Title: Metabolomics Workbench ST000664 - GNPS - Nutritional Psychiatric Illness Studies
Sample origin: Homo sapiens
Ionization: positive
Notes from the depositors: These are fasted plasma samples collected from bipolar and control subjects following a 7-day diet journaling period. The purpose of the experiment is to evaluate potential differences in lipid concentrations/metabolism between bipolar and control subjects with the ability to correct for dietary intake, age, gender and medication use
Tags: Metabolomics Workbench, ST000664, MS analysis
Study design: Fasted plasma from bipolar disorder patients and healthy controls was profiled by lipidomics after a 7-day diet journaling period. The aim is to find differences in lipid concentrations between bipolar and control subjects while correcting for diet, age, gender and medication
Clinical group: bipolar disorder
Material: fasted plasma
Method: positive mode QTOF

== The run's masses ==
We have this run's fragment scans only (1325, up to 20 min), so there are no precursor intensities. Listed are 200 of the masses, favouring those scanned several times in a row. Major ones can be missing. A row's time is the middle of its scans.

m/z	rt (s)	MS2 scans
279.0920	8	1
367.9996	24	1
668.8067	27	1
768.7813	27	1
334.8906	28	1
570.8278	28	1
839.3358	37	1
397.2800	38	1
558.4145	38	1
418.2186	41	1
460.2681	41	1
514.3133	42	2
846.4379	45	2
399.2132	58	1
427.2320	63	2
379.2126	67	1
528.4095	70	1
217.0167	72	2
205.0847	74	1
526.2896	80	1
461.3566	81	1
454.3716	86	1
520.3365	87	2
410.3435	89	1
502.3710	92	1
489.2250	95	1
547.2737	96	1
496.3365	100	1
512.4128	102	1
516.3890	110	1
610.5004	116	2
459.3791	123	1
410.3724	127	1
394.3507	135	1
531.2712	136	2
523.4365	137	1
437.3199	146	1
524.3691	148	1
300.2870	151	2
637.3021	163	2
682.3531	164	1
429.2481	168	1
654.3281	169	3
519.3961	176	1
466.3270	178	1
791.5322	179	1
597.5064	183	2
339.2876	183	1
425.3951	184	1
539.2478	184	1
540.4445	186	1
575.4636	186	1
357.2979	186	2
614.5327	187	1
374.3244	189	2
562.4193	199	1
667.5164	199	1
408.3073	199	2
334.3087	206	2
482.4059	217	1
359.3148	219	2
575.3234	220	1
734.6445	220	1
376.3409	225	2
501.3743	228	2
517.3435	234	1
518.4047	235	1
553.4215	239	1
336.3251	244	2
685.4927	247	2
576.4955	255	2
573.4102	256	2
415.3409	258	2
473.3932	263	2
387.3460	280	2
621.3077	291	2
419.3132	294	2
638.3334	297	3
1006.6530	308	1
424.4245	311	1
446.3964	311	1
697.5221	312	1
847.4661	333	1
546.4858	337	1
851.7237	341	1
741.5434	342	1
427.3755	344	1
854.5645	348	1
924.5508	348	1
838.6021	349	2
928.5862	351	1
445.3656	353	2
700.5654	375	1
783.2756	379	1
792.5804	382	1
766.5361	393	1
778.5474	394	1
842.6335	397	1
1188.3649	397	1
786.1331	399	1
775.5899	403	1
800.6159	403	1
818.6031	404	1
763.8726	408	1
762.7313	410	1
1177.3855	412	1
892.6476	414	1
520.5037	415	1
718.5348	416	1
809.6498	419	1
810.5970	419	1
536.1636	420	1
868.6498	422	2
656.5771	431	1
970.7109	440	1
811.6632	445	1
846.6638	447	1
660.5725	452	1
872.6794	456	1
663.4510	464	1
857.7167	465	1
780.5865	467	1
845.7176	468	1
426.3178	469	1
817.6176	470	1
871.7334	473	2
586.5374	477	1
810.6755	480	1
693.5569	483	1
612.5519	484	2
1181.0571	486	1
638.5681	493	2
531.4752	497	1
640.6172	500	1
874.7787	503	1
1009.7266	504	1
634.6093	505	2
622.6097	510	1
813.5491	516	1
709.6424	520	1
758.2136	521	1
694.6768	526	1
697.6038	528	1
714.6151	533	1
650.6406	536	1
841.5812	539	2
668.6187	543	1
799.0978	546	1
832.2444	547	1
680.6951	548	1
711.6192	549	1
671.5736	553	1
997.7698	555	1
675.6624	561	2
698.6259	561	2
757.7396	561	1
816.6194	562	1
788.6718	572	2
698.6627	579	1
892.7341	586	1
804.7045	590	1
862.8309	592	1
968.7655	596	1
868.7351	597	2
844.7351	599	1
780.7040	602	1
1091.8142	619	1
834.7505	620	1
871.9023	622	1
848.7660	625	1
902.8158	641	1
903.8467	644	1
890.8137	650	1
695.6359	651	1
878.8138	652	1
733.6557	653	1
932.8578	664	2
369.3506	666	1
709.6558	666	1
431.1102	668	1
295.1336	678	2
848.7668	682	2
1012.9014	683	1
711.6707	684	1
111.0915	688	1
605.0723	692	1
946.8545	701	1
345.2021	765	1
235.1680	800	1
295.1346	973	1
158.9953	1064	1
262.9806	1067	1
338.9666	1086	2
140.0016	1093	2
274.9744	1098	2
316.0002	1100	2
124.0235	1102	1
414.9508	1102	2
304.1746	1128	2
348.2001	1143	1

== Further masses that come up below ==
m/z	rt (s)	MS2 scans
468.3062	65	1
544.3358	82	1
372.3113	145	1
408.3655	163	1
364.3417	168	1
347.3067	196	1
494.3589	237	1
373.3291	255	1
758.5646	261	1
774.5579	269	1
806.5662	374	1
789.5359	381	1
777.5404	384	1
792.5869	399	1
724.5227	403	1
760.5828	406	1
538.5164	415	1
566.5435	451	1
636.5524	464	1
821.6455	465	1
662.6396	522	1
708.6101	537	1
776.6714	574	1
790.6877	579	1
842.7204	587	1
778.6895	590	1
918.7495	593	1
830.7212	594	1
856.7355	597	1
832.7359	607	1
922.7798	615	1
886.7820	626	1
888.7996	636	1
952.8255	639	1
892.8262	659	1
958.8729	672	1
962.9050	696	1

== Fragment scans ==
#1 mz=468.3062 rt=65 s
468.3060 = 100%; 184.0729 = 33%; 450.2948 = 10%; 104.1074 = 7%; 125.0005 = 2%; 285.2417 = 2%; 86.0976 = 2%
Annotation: LPC 14:0, C22H46NO7P, [M+H]+; lysophosphatidylcholine by its class-specific fragments. The spectrum gives chain length, not branching or attachment site.
Peaks:
- m/z 468.3060 C22H47NO7P+ precursor
- m/z 285.2417 C17H33O3+
- m/z 184.0729 C5H15NO4P+
- m/z 125.0005 C2H6O4P+
- m/z 104.1074 C5H14NO+

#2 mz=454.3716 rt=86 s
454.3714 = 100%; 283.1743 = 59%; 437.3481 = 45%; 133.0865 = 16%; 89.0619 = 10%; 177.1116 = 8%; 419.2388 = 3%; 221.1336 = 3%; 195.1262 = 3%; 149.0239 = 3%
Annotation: [M+NH4]+ of C23H48O7; a weak lead is CCCCCCCCCCCOCCOCCOCCOCCOCCOCCO or something close to it. Likely class: Organooxygen compounds.
Peaks:
- m/z 454.3714 C23H52NO7+ precursor
- m/z 437.3481 C23H49O7+ loss of NH3
- m/z 283.1743 C12H27O7+
- m/z 177.1116 C8H17O4+
- m/z 133.0865 C6H13O3+
Ranked candidates for C23H48O7 [M+NH4]+:
- CCCCCCCCCCCOCCOCCOCCOCCOCCOCCO, p=39%
- CCCCCCCCCC(C)OCCOCCOCCOCCOCCOCCO (in silico), p=3%
- not listed, p=58%

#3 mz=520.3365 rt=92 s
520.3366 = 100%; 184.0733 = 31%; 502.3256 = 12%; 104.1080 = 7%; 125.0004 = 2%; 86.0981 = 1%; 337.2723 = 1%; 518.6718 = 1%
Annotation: lysophosphatidylcholine; LPC 18:2; C26H50NO7P; [M+H]+. Double-bond position and branching are not determined.
Peaks:
- m/z 520.3366 C26H51NO7P+ precursor
- m/z 337.2723 C21H37O3+
- m/z 184.0733 C5H15NO4P+
- m/z 125.0004 C2H6O4P+
- m/z 104.1080 C5H14NO+

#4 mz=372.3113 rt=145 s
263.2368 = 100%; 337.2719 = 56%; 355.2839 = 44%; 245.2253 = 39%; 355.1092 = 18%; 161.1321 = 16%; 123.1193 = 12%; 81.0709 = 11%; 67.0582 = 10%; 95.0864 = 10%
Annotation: [M+NH4]+ of MG 18:2, C21H38O4.
Peaks:
- m/z 355.2839 C21H39O4+ loss of NH3
- m/z 337.2719 C21H37O3+ loss of H2O + NH3
- m/z 263.2368 C18H31O+
- m/z 245.2253 C18H29+
- m/z 161.1321 C12H17+
- m/z 95.0864 C7H11+
- m/z 81.0709 C6H9+

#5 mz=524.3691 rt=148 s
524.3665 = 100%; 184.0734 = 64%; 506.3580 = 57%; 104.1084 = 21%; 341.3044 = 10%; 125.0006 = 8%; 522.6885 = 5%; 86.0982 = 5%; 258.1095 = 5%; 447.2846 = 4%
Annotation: LPC 18:0, C26H54NO7P, [M+H]+; lysophosphatidylcholine by its class-specific fragments. Branching and the place of the chain on the backbone are not determined.
Peaks:
- m/z 524.3665 C26H55NO7P+ precursor
- m/z 506.3580 C26H53NO6P+ loss of H2O
- m/z 447.2846 C23H44O6P+
- m/z 341.3044 C21H41O3+
- m/z 258.1095 C8H21NO6P+
- m/z 184.0734 C5H15NO4P+
- m/z 125.0006 C2H6O4P+

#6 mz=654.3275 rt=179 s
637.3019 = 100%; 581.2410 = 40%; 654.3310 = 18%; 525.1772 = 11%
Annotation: [M+NH4]+ of C33H50O8P2; best candidate, uncertain: CC(C)(C)c1ccc(OP2(=O)OCC3(CO2)COP(=O)(Oc2ccc(C(C)(C)C)cc2C(C)(C)C)OC3)c(C(C)(C)C)c1.
Peaks:
- m/z 654.3310 C33H54NO8P2+ precursor
- m/z 637.3019 C33H51O8P2+ loss of NH3
- m/z 581.2410 C29H43O8P2+ loss of C4H11N
- m/z 525.1772 C25H35O8P2+
Ranked candidates for C33H50O8P2 [M+NH4]+:
- CC(C)(C)c1ccc(OP2(=O)OCC3(CO2)COP(=O)(Oc2ccc(C(C)(C)C)cc2C(C)(C)C)OC3)c(C(C)(C)C)c1, p=63%
- not listed, p=37%

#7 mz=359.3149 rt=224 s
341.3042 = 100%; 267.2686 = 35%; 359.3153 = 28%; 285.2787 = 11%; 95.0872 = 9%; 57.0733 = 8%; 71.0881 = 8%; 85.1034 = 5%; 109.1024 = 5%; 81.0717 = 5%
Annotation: [M+H]+ of C21H42O4. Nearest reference: MG 18:0; the fit is partial. Class: monoacylglycerol.
Peaks:
- m/z 359.3153 C21H43O4+ precursor
- m/z 341.3042 C21H41O3+ loss of H2O
- m/z 285.2787 C18H37O2+ loss of C3H6O2
- m/z 267.2686 C18H35O+ loss of C3H8O3

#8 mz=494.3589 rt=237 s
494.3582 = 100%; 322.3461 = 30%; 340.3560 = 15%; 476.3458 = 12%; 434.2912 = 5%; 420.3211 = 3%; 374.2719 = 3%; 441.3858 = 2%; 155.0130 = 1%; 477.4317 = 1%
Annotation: Likely the lipid LPE O-20:1 (C25H52NO6P, [M+H]+). This scan alone may not settle the call.
Peaks:
- m/z 494.3582 C25H53NO6P+ precursor
- m/z 340.3560 C22H46NO+
- m/z 322.3461 C22H44N+

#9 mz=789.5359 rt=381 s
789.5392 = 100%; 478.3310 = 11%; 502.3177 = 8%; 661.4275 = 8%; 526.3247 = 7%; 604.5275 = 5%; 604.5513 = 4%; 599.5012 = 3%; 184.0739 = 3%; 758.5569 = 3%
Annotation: Tentatively the lipid PS 35:3 (C41H74NO10P, [M+NH4]+).
Peaks:
- m/z 789.5392 C41H78N2O10P+ precursor
- m/z 661.4275 C38H62O7P+
- m/z 604.5513 C35H74NO6+
- m/z 478.3310 C24H49NO6P+
- m/z 184.0739 C5H15NO4P+

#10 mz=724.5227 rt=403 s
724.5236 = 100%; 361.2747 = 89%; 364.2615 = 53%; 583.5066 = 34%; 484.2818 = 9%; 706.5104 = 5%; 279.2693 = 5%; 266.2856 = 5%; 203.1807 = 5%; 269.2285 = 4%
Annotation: Tentatively the lipid PE O-36:5 (C41H74NO7P, [M+H]+).
Peaks:
- m/z 724.5236 C41H75NO7P+ precursor
- m/z 583.5066 C39H67O3+
- m/z 484.2818 C25H43NO6P+
- m/z 361.2747 C23H37O3+
- m/z 279.2693 C19H35O+
- m/z 266.2856 C18H36N+
- m/z 203.1807 C15H23+

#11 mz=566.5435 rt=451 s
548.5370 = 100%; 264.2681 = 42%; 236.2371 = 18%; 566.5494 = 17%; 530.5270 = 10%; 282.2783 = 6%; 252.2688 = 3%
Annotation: Tentatively the lipid Cer 36:1;O2 (C36H71NO3, [M+H]+).
Peaks:
- m/z 566.5494 C36H72NO3+ precursor
- m/z 548.5370 C36H70NO2+ loss of H2O
- m/z 530.5270 C36H68NO+ loss of 2 H2O
- m/z 282.2783 C18H36NO+
- m/z 264.2681 C18H34N+
- m/z 236.2371 C16H30N+

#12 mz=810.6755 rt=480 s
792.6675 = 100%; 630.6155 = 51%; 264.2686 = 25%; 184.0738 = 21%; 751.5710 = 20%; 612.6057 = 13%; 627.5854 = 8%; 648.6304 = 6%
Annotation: Tentatively the lipid HexCer 42:2;O2 (C48H91NO8, [M+H]+).
Peaks:
- m/z 792.6675 C48H90NO7+ loss of H2O
- m/z 648.6304 C42H82NO3+
- m/z 630.6155 C42H80NO2+
- m/z 264.2686 C18H34N+

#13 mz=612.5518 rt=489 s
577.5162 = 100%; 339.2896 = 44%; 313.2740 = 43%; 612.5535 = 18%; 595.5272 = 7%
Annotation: Fragments are those of a diacylglycerol. Mass fits DG 16:0_18:1, C37H70O5, as [M+NH4]+. Chain lengths come from the fragments; sn-positions and double-bond positions are open.
Peaks:
- m/z 612.5535 C37H74NO5+ precursor
- m/z 595.5272 C37H71O5+ loss of NH3
- m/z 577.5162 C37H69O4+ loss of H2O + NH3
- m/z 339.2896 C21H39O3+
- m/z 313.2740 C19H37O3+

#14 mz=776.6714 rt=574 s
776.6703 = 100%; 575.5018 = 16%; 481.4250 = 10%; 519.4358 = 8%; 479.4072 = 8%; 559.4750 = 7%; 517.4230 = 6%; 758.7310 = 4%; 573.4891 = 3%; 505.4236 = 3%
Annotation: Level 3: TG 45:3 | C48H86O6 | [M+NH4]+.
Peaks:
- m/z 776.6703 C48H90NO6+ precursor
- m/z 575.5018 C37H67O4+
- m/z 573.4891 C37H65O4+
- m/z 559.4750 C36H63O4+
- m/z 517.4230 C33H57O4+
- m/z 505.4236 C32H57O4+
- m/z 481.4250 C30H57O4+
- m/z 479.4072 C30H55O4+

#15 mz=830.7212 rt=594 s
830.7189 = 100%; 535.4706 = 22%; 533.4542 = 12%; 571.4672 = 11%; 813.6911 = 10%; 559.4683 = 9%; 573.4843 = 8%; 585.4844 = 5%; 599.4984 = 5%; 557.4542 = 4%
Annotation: Lipid: TG 49:4 (C52H92O6, [M+NH4]+). Only the total of carbons and double bonds is known.
Peaks:
- m/z 830.7189 C52H96NO6+ precursor
- m/z 585.4844 C38H65O4+
- m/z 573.4843 C37H65O4+
- m/z 557.4542 C36H61O4+
- m/z 535.4706 C34H63O4+
- m/z 533.4542 C34H61O4+

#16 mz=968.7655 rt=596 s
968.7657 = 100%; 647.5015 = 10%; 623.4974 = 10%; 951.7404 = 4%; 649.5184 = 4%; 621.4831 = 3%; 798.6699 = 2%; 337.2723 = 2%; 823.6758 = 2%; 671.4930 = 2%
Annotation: [M+NH4]+ of TG 60:12, C63H98O6 (rule-based lipid annotation). Only the total of carbons and double bonds is known.
Peaks:
- m/z 968.7657 C63H102NO6+ precursor
- m/z 951.7404 C63H99O6+ loss of NH3
- m/z 823.6758 C60H87O+
- m/z 798.6699 C51H90O6+•
- m/z 671.4930 C44H65NO4+•
- m/z 649.5184 C43H69O4+
- m/z 647.5015 C43H67O4+
- m/z 337.2723 C21H37O3+

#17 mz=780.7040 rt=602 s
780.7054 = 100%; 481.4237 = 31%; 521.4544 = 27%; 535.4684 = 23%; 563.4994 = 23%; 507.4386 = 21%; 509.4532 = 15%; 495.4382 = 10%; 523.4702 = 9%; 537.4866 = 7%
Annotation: Level 3: TG 45:1 | C48H90O6 | [M+NH4]+. Sum composition; the individual chains are not resolved.
Peaks:
- m/z 780.7054 C48H94NO6+ precursor
- m/z 537.4866 C34H65O4+
- m/z 523.4702 C33H63O4+
- m/z 521.4544 C33H61O4+
- m/z 507.4386 C32H59O4+
- m/z 495.4382 C31H59O4+
- m/z 481.4237 C30H57O4+

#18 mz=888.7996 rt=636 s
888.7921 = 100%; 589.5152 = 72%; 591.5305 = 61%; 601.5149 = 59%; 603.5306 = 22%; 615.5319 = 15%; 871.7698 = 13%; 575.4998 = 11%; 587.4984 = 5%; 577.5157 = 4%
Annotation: triacylglycerol; TG 53:3; C56H102O6; [M+NH4]+.
Peaks:
- m/z 888.7921 C56H106NO6+ precursor
- m/z 871.7698 C56H103O6+ loss of NH3
- m/z 615.5319 C40H71O4+
- m/z 577.5157 C37H69O4+

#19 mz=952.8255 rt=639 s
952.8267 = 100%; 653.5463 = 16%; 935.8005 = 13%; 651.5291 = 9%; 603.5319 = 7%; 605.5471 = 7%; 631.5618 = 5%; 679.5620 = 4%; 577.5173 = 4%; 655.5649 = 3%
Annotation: Lipid: TG 58:6 (C61H106O6, [M+NH4]+). Only the total of carbons and double bonds is known.
Peaks:
- m/z 952.8267 C61H110NO6+ precursor
- m/z 935.8005 C61H107O6+ loss of NH3
- m/z 679.5620 C45H75O4+
- m/z 655.5649 C43H75O4+
- m/z 605.5471 C39H73O4+
- m/z 603.5319 C39H71O4+
- m/z 577.5173 C37H69O4+

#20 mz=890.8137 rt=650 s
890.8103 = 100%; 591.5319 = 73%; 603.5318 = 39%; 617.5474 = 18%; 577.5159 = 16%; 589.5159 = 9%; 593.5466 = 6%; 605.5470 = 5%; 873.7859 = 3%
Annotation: [M+NH4]+ of TG 53:2, C56H104O6 (rule-based lipid annotation). Sum composition; the individual chains are not resolved.
Peaks:
- m/z 890.8103 C56H108NO6+ precursor
- m/z 617.5474 C40H73O4+
- m/z 605.5470 C39H73O4+
- m/z 603.5318 C39H71O4+
- m/z 591.5319 C38H71O4+
- m/z 589.5159 C38H69O4+
- m/z 577.5159 C37H69O4+

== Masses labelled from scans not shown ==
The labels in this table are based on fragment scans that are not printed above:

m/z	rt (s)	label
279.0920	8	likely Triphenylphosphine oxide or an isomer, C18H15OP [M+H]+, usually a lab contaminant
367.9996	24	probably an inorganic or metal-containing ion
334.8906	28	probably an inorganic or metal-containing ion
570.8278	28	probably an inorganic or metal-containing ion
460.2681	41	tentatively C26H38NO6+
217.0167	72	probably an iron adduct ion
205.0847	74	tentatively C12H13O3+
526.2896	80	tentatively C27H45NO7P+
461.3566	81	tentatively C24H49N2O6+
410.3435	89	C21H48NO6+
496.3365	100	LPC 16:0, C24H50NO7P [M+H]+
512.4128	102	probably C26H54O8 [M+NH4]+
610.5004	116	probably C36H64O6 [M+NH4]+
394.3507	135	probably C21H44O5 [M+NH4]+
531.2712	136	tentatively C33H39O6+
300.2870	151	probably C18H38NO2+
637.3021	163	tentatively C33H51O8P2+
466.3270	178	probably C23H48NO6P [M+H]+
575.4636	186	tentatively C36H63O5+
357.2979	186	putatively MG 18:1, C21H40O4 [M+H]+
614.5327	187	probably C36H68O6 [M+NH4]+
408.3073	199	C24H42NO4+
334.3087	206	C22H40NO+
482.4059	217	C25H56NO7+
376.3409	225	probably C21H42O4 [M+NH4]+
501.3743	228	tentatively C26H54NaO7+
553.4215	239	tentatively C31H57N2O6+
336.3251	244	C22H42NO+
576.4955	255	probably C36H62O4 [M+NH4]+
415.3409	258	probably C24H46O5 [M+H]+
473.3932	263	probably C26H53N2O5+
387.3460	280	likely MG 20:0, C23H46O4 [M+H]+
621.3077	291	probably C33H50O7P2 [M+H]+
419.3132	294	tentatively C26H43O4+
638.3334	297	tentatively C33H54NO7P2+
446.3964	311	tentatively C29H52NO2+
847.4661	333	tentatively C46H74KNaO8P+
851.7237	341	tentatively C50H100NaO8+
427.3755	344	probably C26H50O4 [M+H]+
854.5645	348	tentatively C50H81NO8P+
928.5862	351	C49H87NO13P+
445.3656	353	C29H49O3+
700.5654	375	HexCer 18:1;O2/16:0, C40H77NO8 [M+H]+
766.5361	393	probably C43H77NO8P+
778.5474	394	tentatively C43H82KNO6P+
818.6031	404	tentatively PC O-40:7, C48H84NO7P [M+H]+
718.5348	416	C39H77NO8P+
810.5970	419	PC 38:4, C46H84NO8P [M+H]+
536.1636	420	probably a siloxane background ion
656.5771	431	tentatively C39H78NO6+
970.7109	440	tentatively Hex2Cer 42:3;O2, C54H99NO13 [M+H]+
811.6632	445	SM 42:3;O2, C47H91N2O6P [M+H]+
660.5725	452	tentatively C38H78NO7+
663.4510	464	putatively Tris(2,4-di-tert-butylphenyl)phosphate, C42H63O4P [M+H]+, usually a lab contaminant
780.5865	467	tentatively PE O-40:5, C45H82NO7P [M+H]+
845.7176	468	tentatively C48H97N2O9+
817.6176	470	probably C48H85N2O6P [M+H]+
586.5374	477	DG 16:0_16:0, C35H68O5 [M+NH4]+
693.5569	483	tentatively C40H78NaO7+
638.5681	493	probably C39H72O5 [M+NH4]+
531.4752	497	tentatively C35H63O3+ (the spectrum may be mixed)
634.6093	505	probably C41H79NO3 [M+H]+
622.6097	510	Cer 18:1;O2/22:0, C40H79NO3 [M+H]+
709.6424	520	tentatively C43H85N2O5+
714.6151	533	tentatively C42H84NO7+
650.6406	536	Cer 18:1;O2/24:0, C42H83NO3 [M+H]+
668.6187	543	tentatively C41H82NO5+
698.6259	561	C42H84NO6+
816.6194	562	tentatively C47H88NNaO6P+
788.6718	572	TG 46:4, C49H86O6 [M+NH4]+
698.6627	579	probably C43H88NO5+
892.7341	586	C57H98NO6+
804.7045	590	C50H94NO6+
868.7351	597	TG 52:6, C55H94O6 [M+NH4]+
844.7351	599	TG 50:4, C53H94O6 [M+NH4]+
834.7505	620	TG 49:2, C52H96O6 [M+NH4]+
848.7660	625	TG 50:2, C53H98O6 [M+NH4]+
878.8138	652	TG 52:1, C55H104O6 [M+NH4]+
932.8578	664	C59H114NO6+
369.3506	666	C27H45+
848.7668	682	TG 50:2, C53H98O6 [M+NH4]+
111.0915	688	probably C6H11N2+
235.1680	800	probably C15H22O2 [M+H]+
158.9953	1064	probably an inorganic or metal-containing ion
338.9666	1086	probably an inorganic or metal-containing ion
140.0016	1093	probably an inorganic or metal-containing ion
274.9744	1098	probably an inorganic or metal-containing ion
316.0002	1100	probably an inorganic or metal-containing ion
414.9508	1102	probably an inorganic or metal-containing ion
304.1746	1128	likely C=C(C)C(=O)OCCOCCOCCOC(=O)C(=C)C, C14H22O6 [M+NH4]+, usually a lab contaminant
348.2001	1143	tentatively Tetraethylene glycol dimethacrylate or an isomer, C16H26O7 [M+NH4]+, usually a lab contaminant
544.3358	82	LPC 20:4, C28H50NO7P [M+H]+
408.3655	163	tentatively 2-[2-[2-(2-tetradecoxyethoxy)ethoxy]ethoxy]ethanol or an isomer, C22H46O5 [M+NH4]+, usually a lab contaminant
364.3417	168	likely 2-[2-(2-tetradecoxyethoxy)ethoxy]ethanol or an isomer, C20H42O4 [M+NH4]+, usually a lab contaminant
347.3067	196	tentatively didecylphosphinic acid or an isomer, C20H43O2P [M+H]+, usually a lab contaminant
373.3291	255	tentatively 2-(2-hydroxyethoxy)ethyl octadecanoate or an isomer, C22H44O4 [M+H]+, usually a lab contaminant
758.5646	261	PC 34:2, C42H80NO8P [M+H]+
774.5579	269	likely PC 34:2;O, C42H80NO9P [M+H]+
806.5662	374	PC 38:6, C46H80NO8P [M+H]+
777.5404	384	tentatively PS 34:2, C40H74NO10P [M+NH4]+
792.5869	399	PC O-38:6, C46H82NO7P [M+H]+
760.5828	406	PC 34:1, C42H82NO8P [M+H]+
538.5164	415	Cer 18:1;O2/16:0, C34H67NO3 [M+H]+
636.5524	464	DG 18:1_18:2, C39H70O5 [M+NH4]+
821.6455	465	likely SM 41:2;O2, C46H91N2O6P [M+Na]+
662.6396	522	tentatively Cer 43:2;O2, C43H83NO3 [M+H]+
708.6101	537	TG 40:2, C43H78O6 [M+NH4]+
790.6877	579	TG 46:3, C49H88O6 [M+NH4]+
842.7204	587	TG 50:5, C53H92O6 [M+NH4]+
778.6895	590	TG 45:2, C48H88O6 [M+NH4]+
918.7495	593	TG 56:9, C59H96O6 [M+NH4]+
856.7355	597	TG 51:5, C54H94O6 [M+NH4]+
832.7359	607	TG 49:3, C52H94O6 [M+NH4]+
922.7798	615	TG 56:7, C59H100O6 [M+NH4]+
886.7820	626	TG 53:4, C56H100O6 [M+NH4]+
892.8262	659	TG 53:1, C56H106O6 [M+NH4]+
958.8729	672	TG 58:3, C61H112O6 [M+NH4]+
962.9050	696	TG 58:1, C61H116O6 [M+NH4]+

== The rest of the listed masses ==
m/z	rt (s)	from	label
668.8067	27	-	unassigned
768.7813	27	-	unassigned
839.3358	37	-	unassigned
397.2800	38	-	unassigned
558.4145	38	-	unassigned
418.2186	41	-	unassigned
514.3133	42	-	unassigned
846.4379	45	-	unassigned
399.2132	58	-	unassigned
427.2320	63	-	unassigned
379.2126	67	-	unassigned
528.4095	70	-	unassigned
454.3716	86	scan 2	tentatively CCCCCCCCCCCOCCOCCOCCOCCOCCOCCO or an isomer, C23H48O7 [M+NH4]+, usually a lab contaminant
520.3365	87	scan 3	LPC 18:2, C26H50NO7P [M+H]+
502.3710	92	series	likely a PEG-type polymer or detergent, one of a series 44.026 Da apart in neutral mass
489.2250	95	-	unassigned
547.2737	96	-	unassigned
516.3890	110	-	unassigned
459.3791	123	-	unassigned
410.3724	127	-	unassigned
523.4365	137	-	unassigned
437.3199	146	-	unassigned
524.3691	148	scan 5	LPC 18:0, C26H54NO7P [M+H]+
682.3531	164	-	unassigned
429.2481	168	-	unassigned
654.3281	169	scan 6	tentatively CC(C)(C)c1ccc(OP2(=O)OCC3(CO2)COP(=O)(Oc2ccc(C(C)(C)C)cc2C(C)(C)C)OC3)c(C(C)(C)C)c1, C33H50O8P2 [M+NH4]+, usually a lab contaminant
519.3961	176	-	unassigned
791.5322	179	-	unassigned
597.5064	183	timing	probably [M+H]+ of the molecule that gives 614.5327 (C36H68O6)
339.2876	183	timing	probably [M+H-H2O]+ of the molecule that gives 357.2979 (putatively MG 18:1)
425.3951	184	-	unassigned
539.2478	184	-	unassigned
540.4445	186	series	likely a PEG-type polymer or detergent, one of a series 44.026 Da apart in neutral mass
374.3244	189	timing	probably [M+NH4]+ of the molecule that gives 357.2979 (putatively MG 18:1)
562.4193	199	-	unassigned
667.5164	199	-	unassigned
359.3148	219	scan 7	tentatively MG 18:0 or an isomer, C21H42O4 [M+H]+
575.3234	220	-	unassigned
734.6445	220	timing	probably [2M+NH4]+ of the molecule that gives 359.3148 (tentatively MG 18:0 or an isomer)
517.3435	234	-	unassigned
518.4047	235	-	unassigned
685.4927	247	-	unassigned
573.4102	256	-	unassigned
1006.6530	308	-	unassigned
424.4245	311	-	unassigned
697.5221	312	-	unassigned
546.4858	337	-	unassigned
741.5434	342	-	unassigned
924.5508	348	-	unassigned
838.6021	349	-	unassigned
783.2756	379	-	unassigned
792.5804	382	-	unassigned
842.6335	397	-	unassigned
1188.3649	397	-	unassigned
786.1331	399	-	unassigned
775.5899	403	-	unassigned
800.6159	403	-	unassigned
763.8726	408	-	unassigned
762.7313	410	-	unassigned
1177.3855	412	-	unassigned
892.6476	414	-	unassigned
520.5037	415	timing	probably [M+H-H2O]+ of the molecule that gives 538.5164 (Cer 18:1;O2/16:0)
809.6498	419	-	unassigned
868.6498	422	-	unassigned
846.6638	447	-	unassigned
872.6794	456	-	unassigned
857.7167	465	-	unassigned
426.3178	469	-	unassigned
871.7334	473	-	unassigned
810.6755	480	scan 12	tentatively HexCer 42:2;O2, C48H91NO8 [M+H]+
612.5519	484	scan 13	DG 16:0_18:1, C37H70O5 [M+NH4]+
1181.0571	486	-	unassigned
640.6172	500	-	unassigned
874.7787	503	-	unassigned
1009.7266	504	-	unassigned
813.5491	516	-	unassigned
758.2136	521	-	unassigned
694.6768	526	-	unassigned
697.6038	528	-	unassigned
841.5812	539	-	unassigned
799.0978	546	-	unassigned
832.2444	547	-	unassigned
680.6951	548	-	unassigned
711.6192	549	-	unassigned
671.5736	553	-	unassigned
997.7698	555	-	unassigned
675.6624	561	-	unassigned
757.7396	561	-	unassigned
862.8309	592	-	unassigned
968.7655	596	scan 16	TG 60:12, C63H98O6 [M+NH4]+
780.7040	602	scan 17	TG 45:1, C48H90O6 [M+NH4]+
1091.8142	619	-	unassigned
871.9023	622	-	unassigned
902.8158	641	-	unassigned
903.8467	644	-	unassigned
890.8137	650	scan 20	TG 53:2, C56H104O6 [M+NH4]+
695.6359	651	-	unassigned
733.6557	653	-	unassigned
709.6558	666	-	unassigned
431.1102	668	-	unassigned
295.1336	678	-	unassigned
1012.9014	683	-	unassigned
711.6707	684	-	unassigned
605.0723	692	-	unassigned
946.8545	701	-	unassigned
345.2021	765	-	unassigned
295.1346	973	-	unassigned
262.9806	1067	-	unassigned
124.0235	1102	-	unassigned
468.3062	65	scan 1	LPC 14:0, C22H46NO7P [M+H]+
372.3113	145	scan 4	MG 18:2, C21H38O4 [M+NH4]+
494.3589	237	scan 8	likely LPE O-20:1, C25H52NO6P [M+H]+
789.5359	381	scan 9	tentatively PS 35:3, C41H74NO10P [M+NH4]+
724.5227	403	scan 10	tentatively PE O-36:5, C41H74NO7P [M+H]+
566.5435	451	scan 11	tentatively Cer 36:1;O2, C36H71NO3 [M+H]+
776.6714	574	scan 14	TG 45:3, C48H86O6 [M+NH4]+
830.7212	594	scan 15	TG 49:4, C52H92O6 [M+NH4]+
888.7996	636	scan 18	TG 53:3, C56H102O6 [M+NH4]+
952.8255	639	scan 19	TG 58:6, C61H106O6 [M+NH4]+

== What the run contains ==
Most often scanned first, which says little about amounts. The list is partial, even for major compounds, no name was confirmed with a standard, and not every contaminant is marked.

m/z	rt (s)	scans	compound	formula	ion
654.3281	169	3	tentatively CC(C)(C)c1ccc(OP2(=O)OCC3(CO2)COP(=O)(Oc2ccc(C(C)(C)C)cc2C(C)(C)C)OC3)c(C(C)(C)C)c1, usually a lab contaminant	C33H50O8P2	[M+NH4]+
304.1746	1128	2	likely C=C(C)C(=O)OCCOCCOCCOC(=O)C(=C)C, usually a lab contaminant	C14H22O6	[M+NH4]+
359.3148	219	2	tentatively MG 18:0 or an isomer	C21H42O4	[M+H]+
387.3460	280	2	likely MG 20:0	C23H46O4	[M+H]+
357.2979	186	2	putatively MG 18:1	C21H40O4	[M+H]+
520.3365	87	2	LPC 18:2	C26H50NO7P	[M+H]+
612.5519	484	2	DG 16:0_18:1	C37H70O5	[M+NH4]+
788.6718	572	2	TG 46:4	C49H86O6	[M+NH4]+
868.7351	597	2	TG 52:6	C55H94O6	[M+NH4]+
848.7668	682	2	TG 50:2	C53H98O6	[M+NH4]+
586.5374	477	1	DG 16:0_16:0	C35H68O5	[M+NH4]+
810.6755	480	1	tentatively HexCer 42:2;O2	C48H91NO8	[M+H]+
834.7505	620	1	TG 49:2	C52H96O6	[M+NH4]+
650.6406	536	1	Cer 18:1;O2/24:0	C42H83NO3	[M+H]+
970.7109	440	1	tentatively Hex2Cer 42:3;O2	C54H99NO13	[M+H]+
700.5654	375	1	HexCer 18:1;O2/16:0	C40H77NO8	[M+H]+
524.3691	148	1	LPC 18:0	C26H54NO7P	[M+H]+
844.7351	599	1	TG 50:4	C53H94O6	[M+NH4]+
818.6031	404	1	tentatively PC O-40:7	C48H84NO7P	[M+H]+
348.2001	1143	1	tentatively Tetraethylene glycol dimethacrylate or an isomer, usually a lab contaminant	C16H26O7	[M+NH4]+
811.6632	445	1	SM 42:3;O2	C47H91N2O6P	[M+H]+
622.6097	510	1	Cer 18:1;O2/22:0	C40H79NO3	[M+H]+
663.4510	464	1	putatively Tris(2,4-di-tert-butylphenyl)phosphate, usually a lab contaminant	C42H63O4P	[M+H]+
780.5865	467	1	tentatively PE O-40:5	C45H82NO7P	[M+H]+
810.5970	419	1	PC 38:4	C46H84NO8P	[M+H]+
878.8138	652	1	TG 52:1	C55H104O6	[M+NH4]+
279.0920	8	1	likely Triphenylphosphine oxide or an isomer, usually a lab contaminant	C18H15OP	[M+H]+
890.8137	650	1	TG 53:2	C56H104O6	[M+NH4]+
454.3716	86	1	tentatively CCCCCCCCCCCOCCOCCOCCOCCOCCOCCO or an isomer, usually a lab contaminant	C23H48O7	[M+NH4]+
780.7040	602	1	TG 45:1	C48H90O6	[M+NH4]+
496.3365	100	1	LPC 16:0	C24H50NO7P	[M+H]+
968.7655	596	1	TG 60:12	C63H98O6	[M+NH4]+
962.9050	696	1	TG 58:1	C61H116O6	[M+NH4]+
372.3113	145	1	MG 18:2	C21H38O4	[M+NH4]+
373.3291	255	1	tentatively 2-(2-hydroxyethoxy)ethyl octadecanoate or an isomer, usually a lab contaminant	C22H44O4	[M+H]+
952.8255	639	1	TG 58:6	C61H106O6	[M+NH4]+
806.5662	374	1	PC 38:6	C46H80NO8P	[M+H]+
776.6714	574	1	TG 45:3	C48H86O6	[M+NH4]+
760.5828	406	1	PC 34:1	C42H82NO8P	[M+H]+
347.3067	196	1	tentatively didecylphosphinic acid or an isomer, usually a lab contaminant	C20H43O2P	[M+H]+
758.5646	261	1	PC 34:2	C42H80NO8P	[M+H]+
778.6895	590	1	TG 45:2	C48H88O6	[M+NH4]+
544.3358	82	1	LPC 20:4	C28H50NO7P	[M+H]+
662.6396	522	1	tentatively Cer 43:2;O2	C43H83NO3	[M+H]+
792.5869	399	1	PC O-38:6	C46H82NO7P	[M+H]+
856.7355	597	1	TG 51:5	C54H94O6	[M+NH4]+
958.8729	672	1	TG 58:3	C61H112O6	[M+NH4]+
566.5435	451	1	tentatively Cer 36:1;O2	C36H71NO3	[M+H]+
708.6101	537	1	TG 40:2	C43H78O6	[M+NH4]+
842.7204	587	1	TG 50:5	C53H92O6	[M+NH4]+
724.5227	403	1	tentatively PE O-36:5	C41H74NO7P	[M+H]+
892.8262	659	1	TG 53:1	C56H106O6	[M+NH4]+
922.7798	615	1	TG 56:7	C59H100O6	[M+NH4]+
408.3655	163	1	tentatively 2-[2-[2-(2-tetradecoxyethoxy)ethoxy]ethoxy]ethanol or an isomer, usually a lab contaminant	C22H46O5	[M+NH4]+
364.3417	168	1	likely 2-[2-(2-tetradecoxyethoxy)ethoxy]ethanol or an isomer, usually a lab contaminant	C20H42O4	[M+NH4]+
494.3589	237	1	likely LPE O-20:1	C25H52NO6P	[M+H]+
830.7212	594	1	TG 49:4	C52H92O6	[M+NH4]+
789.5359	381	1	tentatively PS 35:3	C41H74NO10P	[M+NH4]+
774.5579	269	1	likely PC 34:2;O	C42H80NO9P	[M+H]+
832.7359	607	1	TG 49:3	C52H94O6	[M+NH4]+
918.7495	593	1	TG 56:9	C59H96O6	[M+NH4]+
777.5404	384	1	tentatively PS 34:2	C40H74NO10P	[M+NH4]+
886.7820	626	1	TG 53:4	C56H100O6	[M+NH4]+
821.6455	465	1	likely SM 41:2;O2	C46H91N2O6P	[M+Na]+
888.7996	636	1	TG 53:3	C56H102O6	[M+NH4]+
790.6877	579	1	TG 46:3	C49H88O6	[M+NH4]+
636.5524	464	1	DG 18:1_18:2	C39H70O5	[M+NH4]+
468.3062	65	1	LPC 14:0	C22H46NO7P	[M+H]+
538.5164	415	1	Cer 18:1;O2/16:0	C34H67NO3	[M+H]+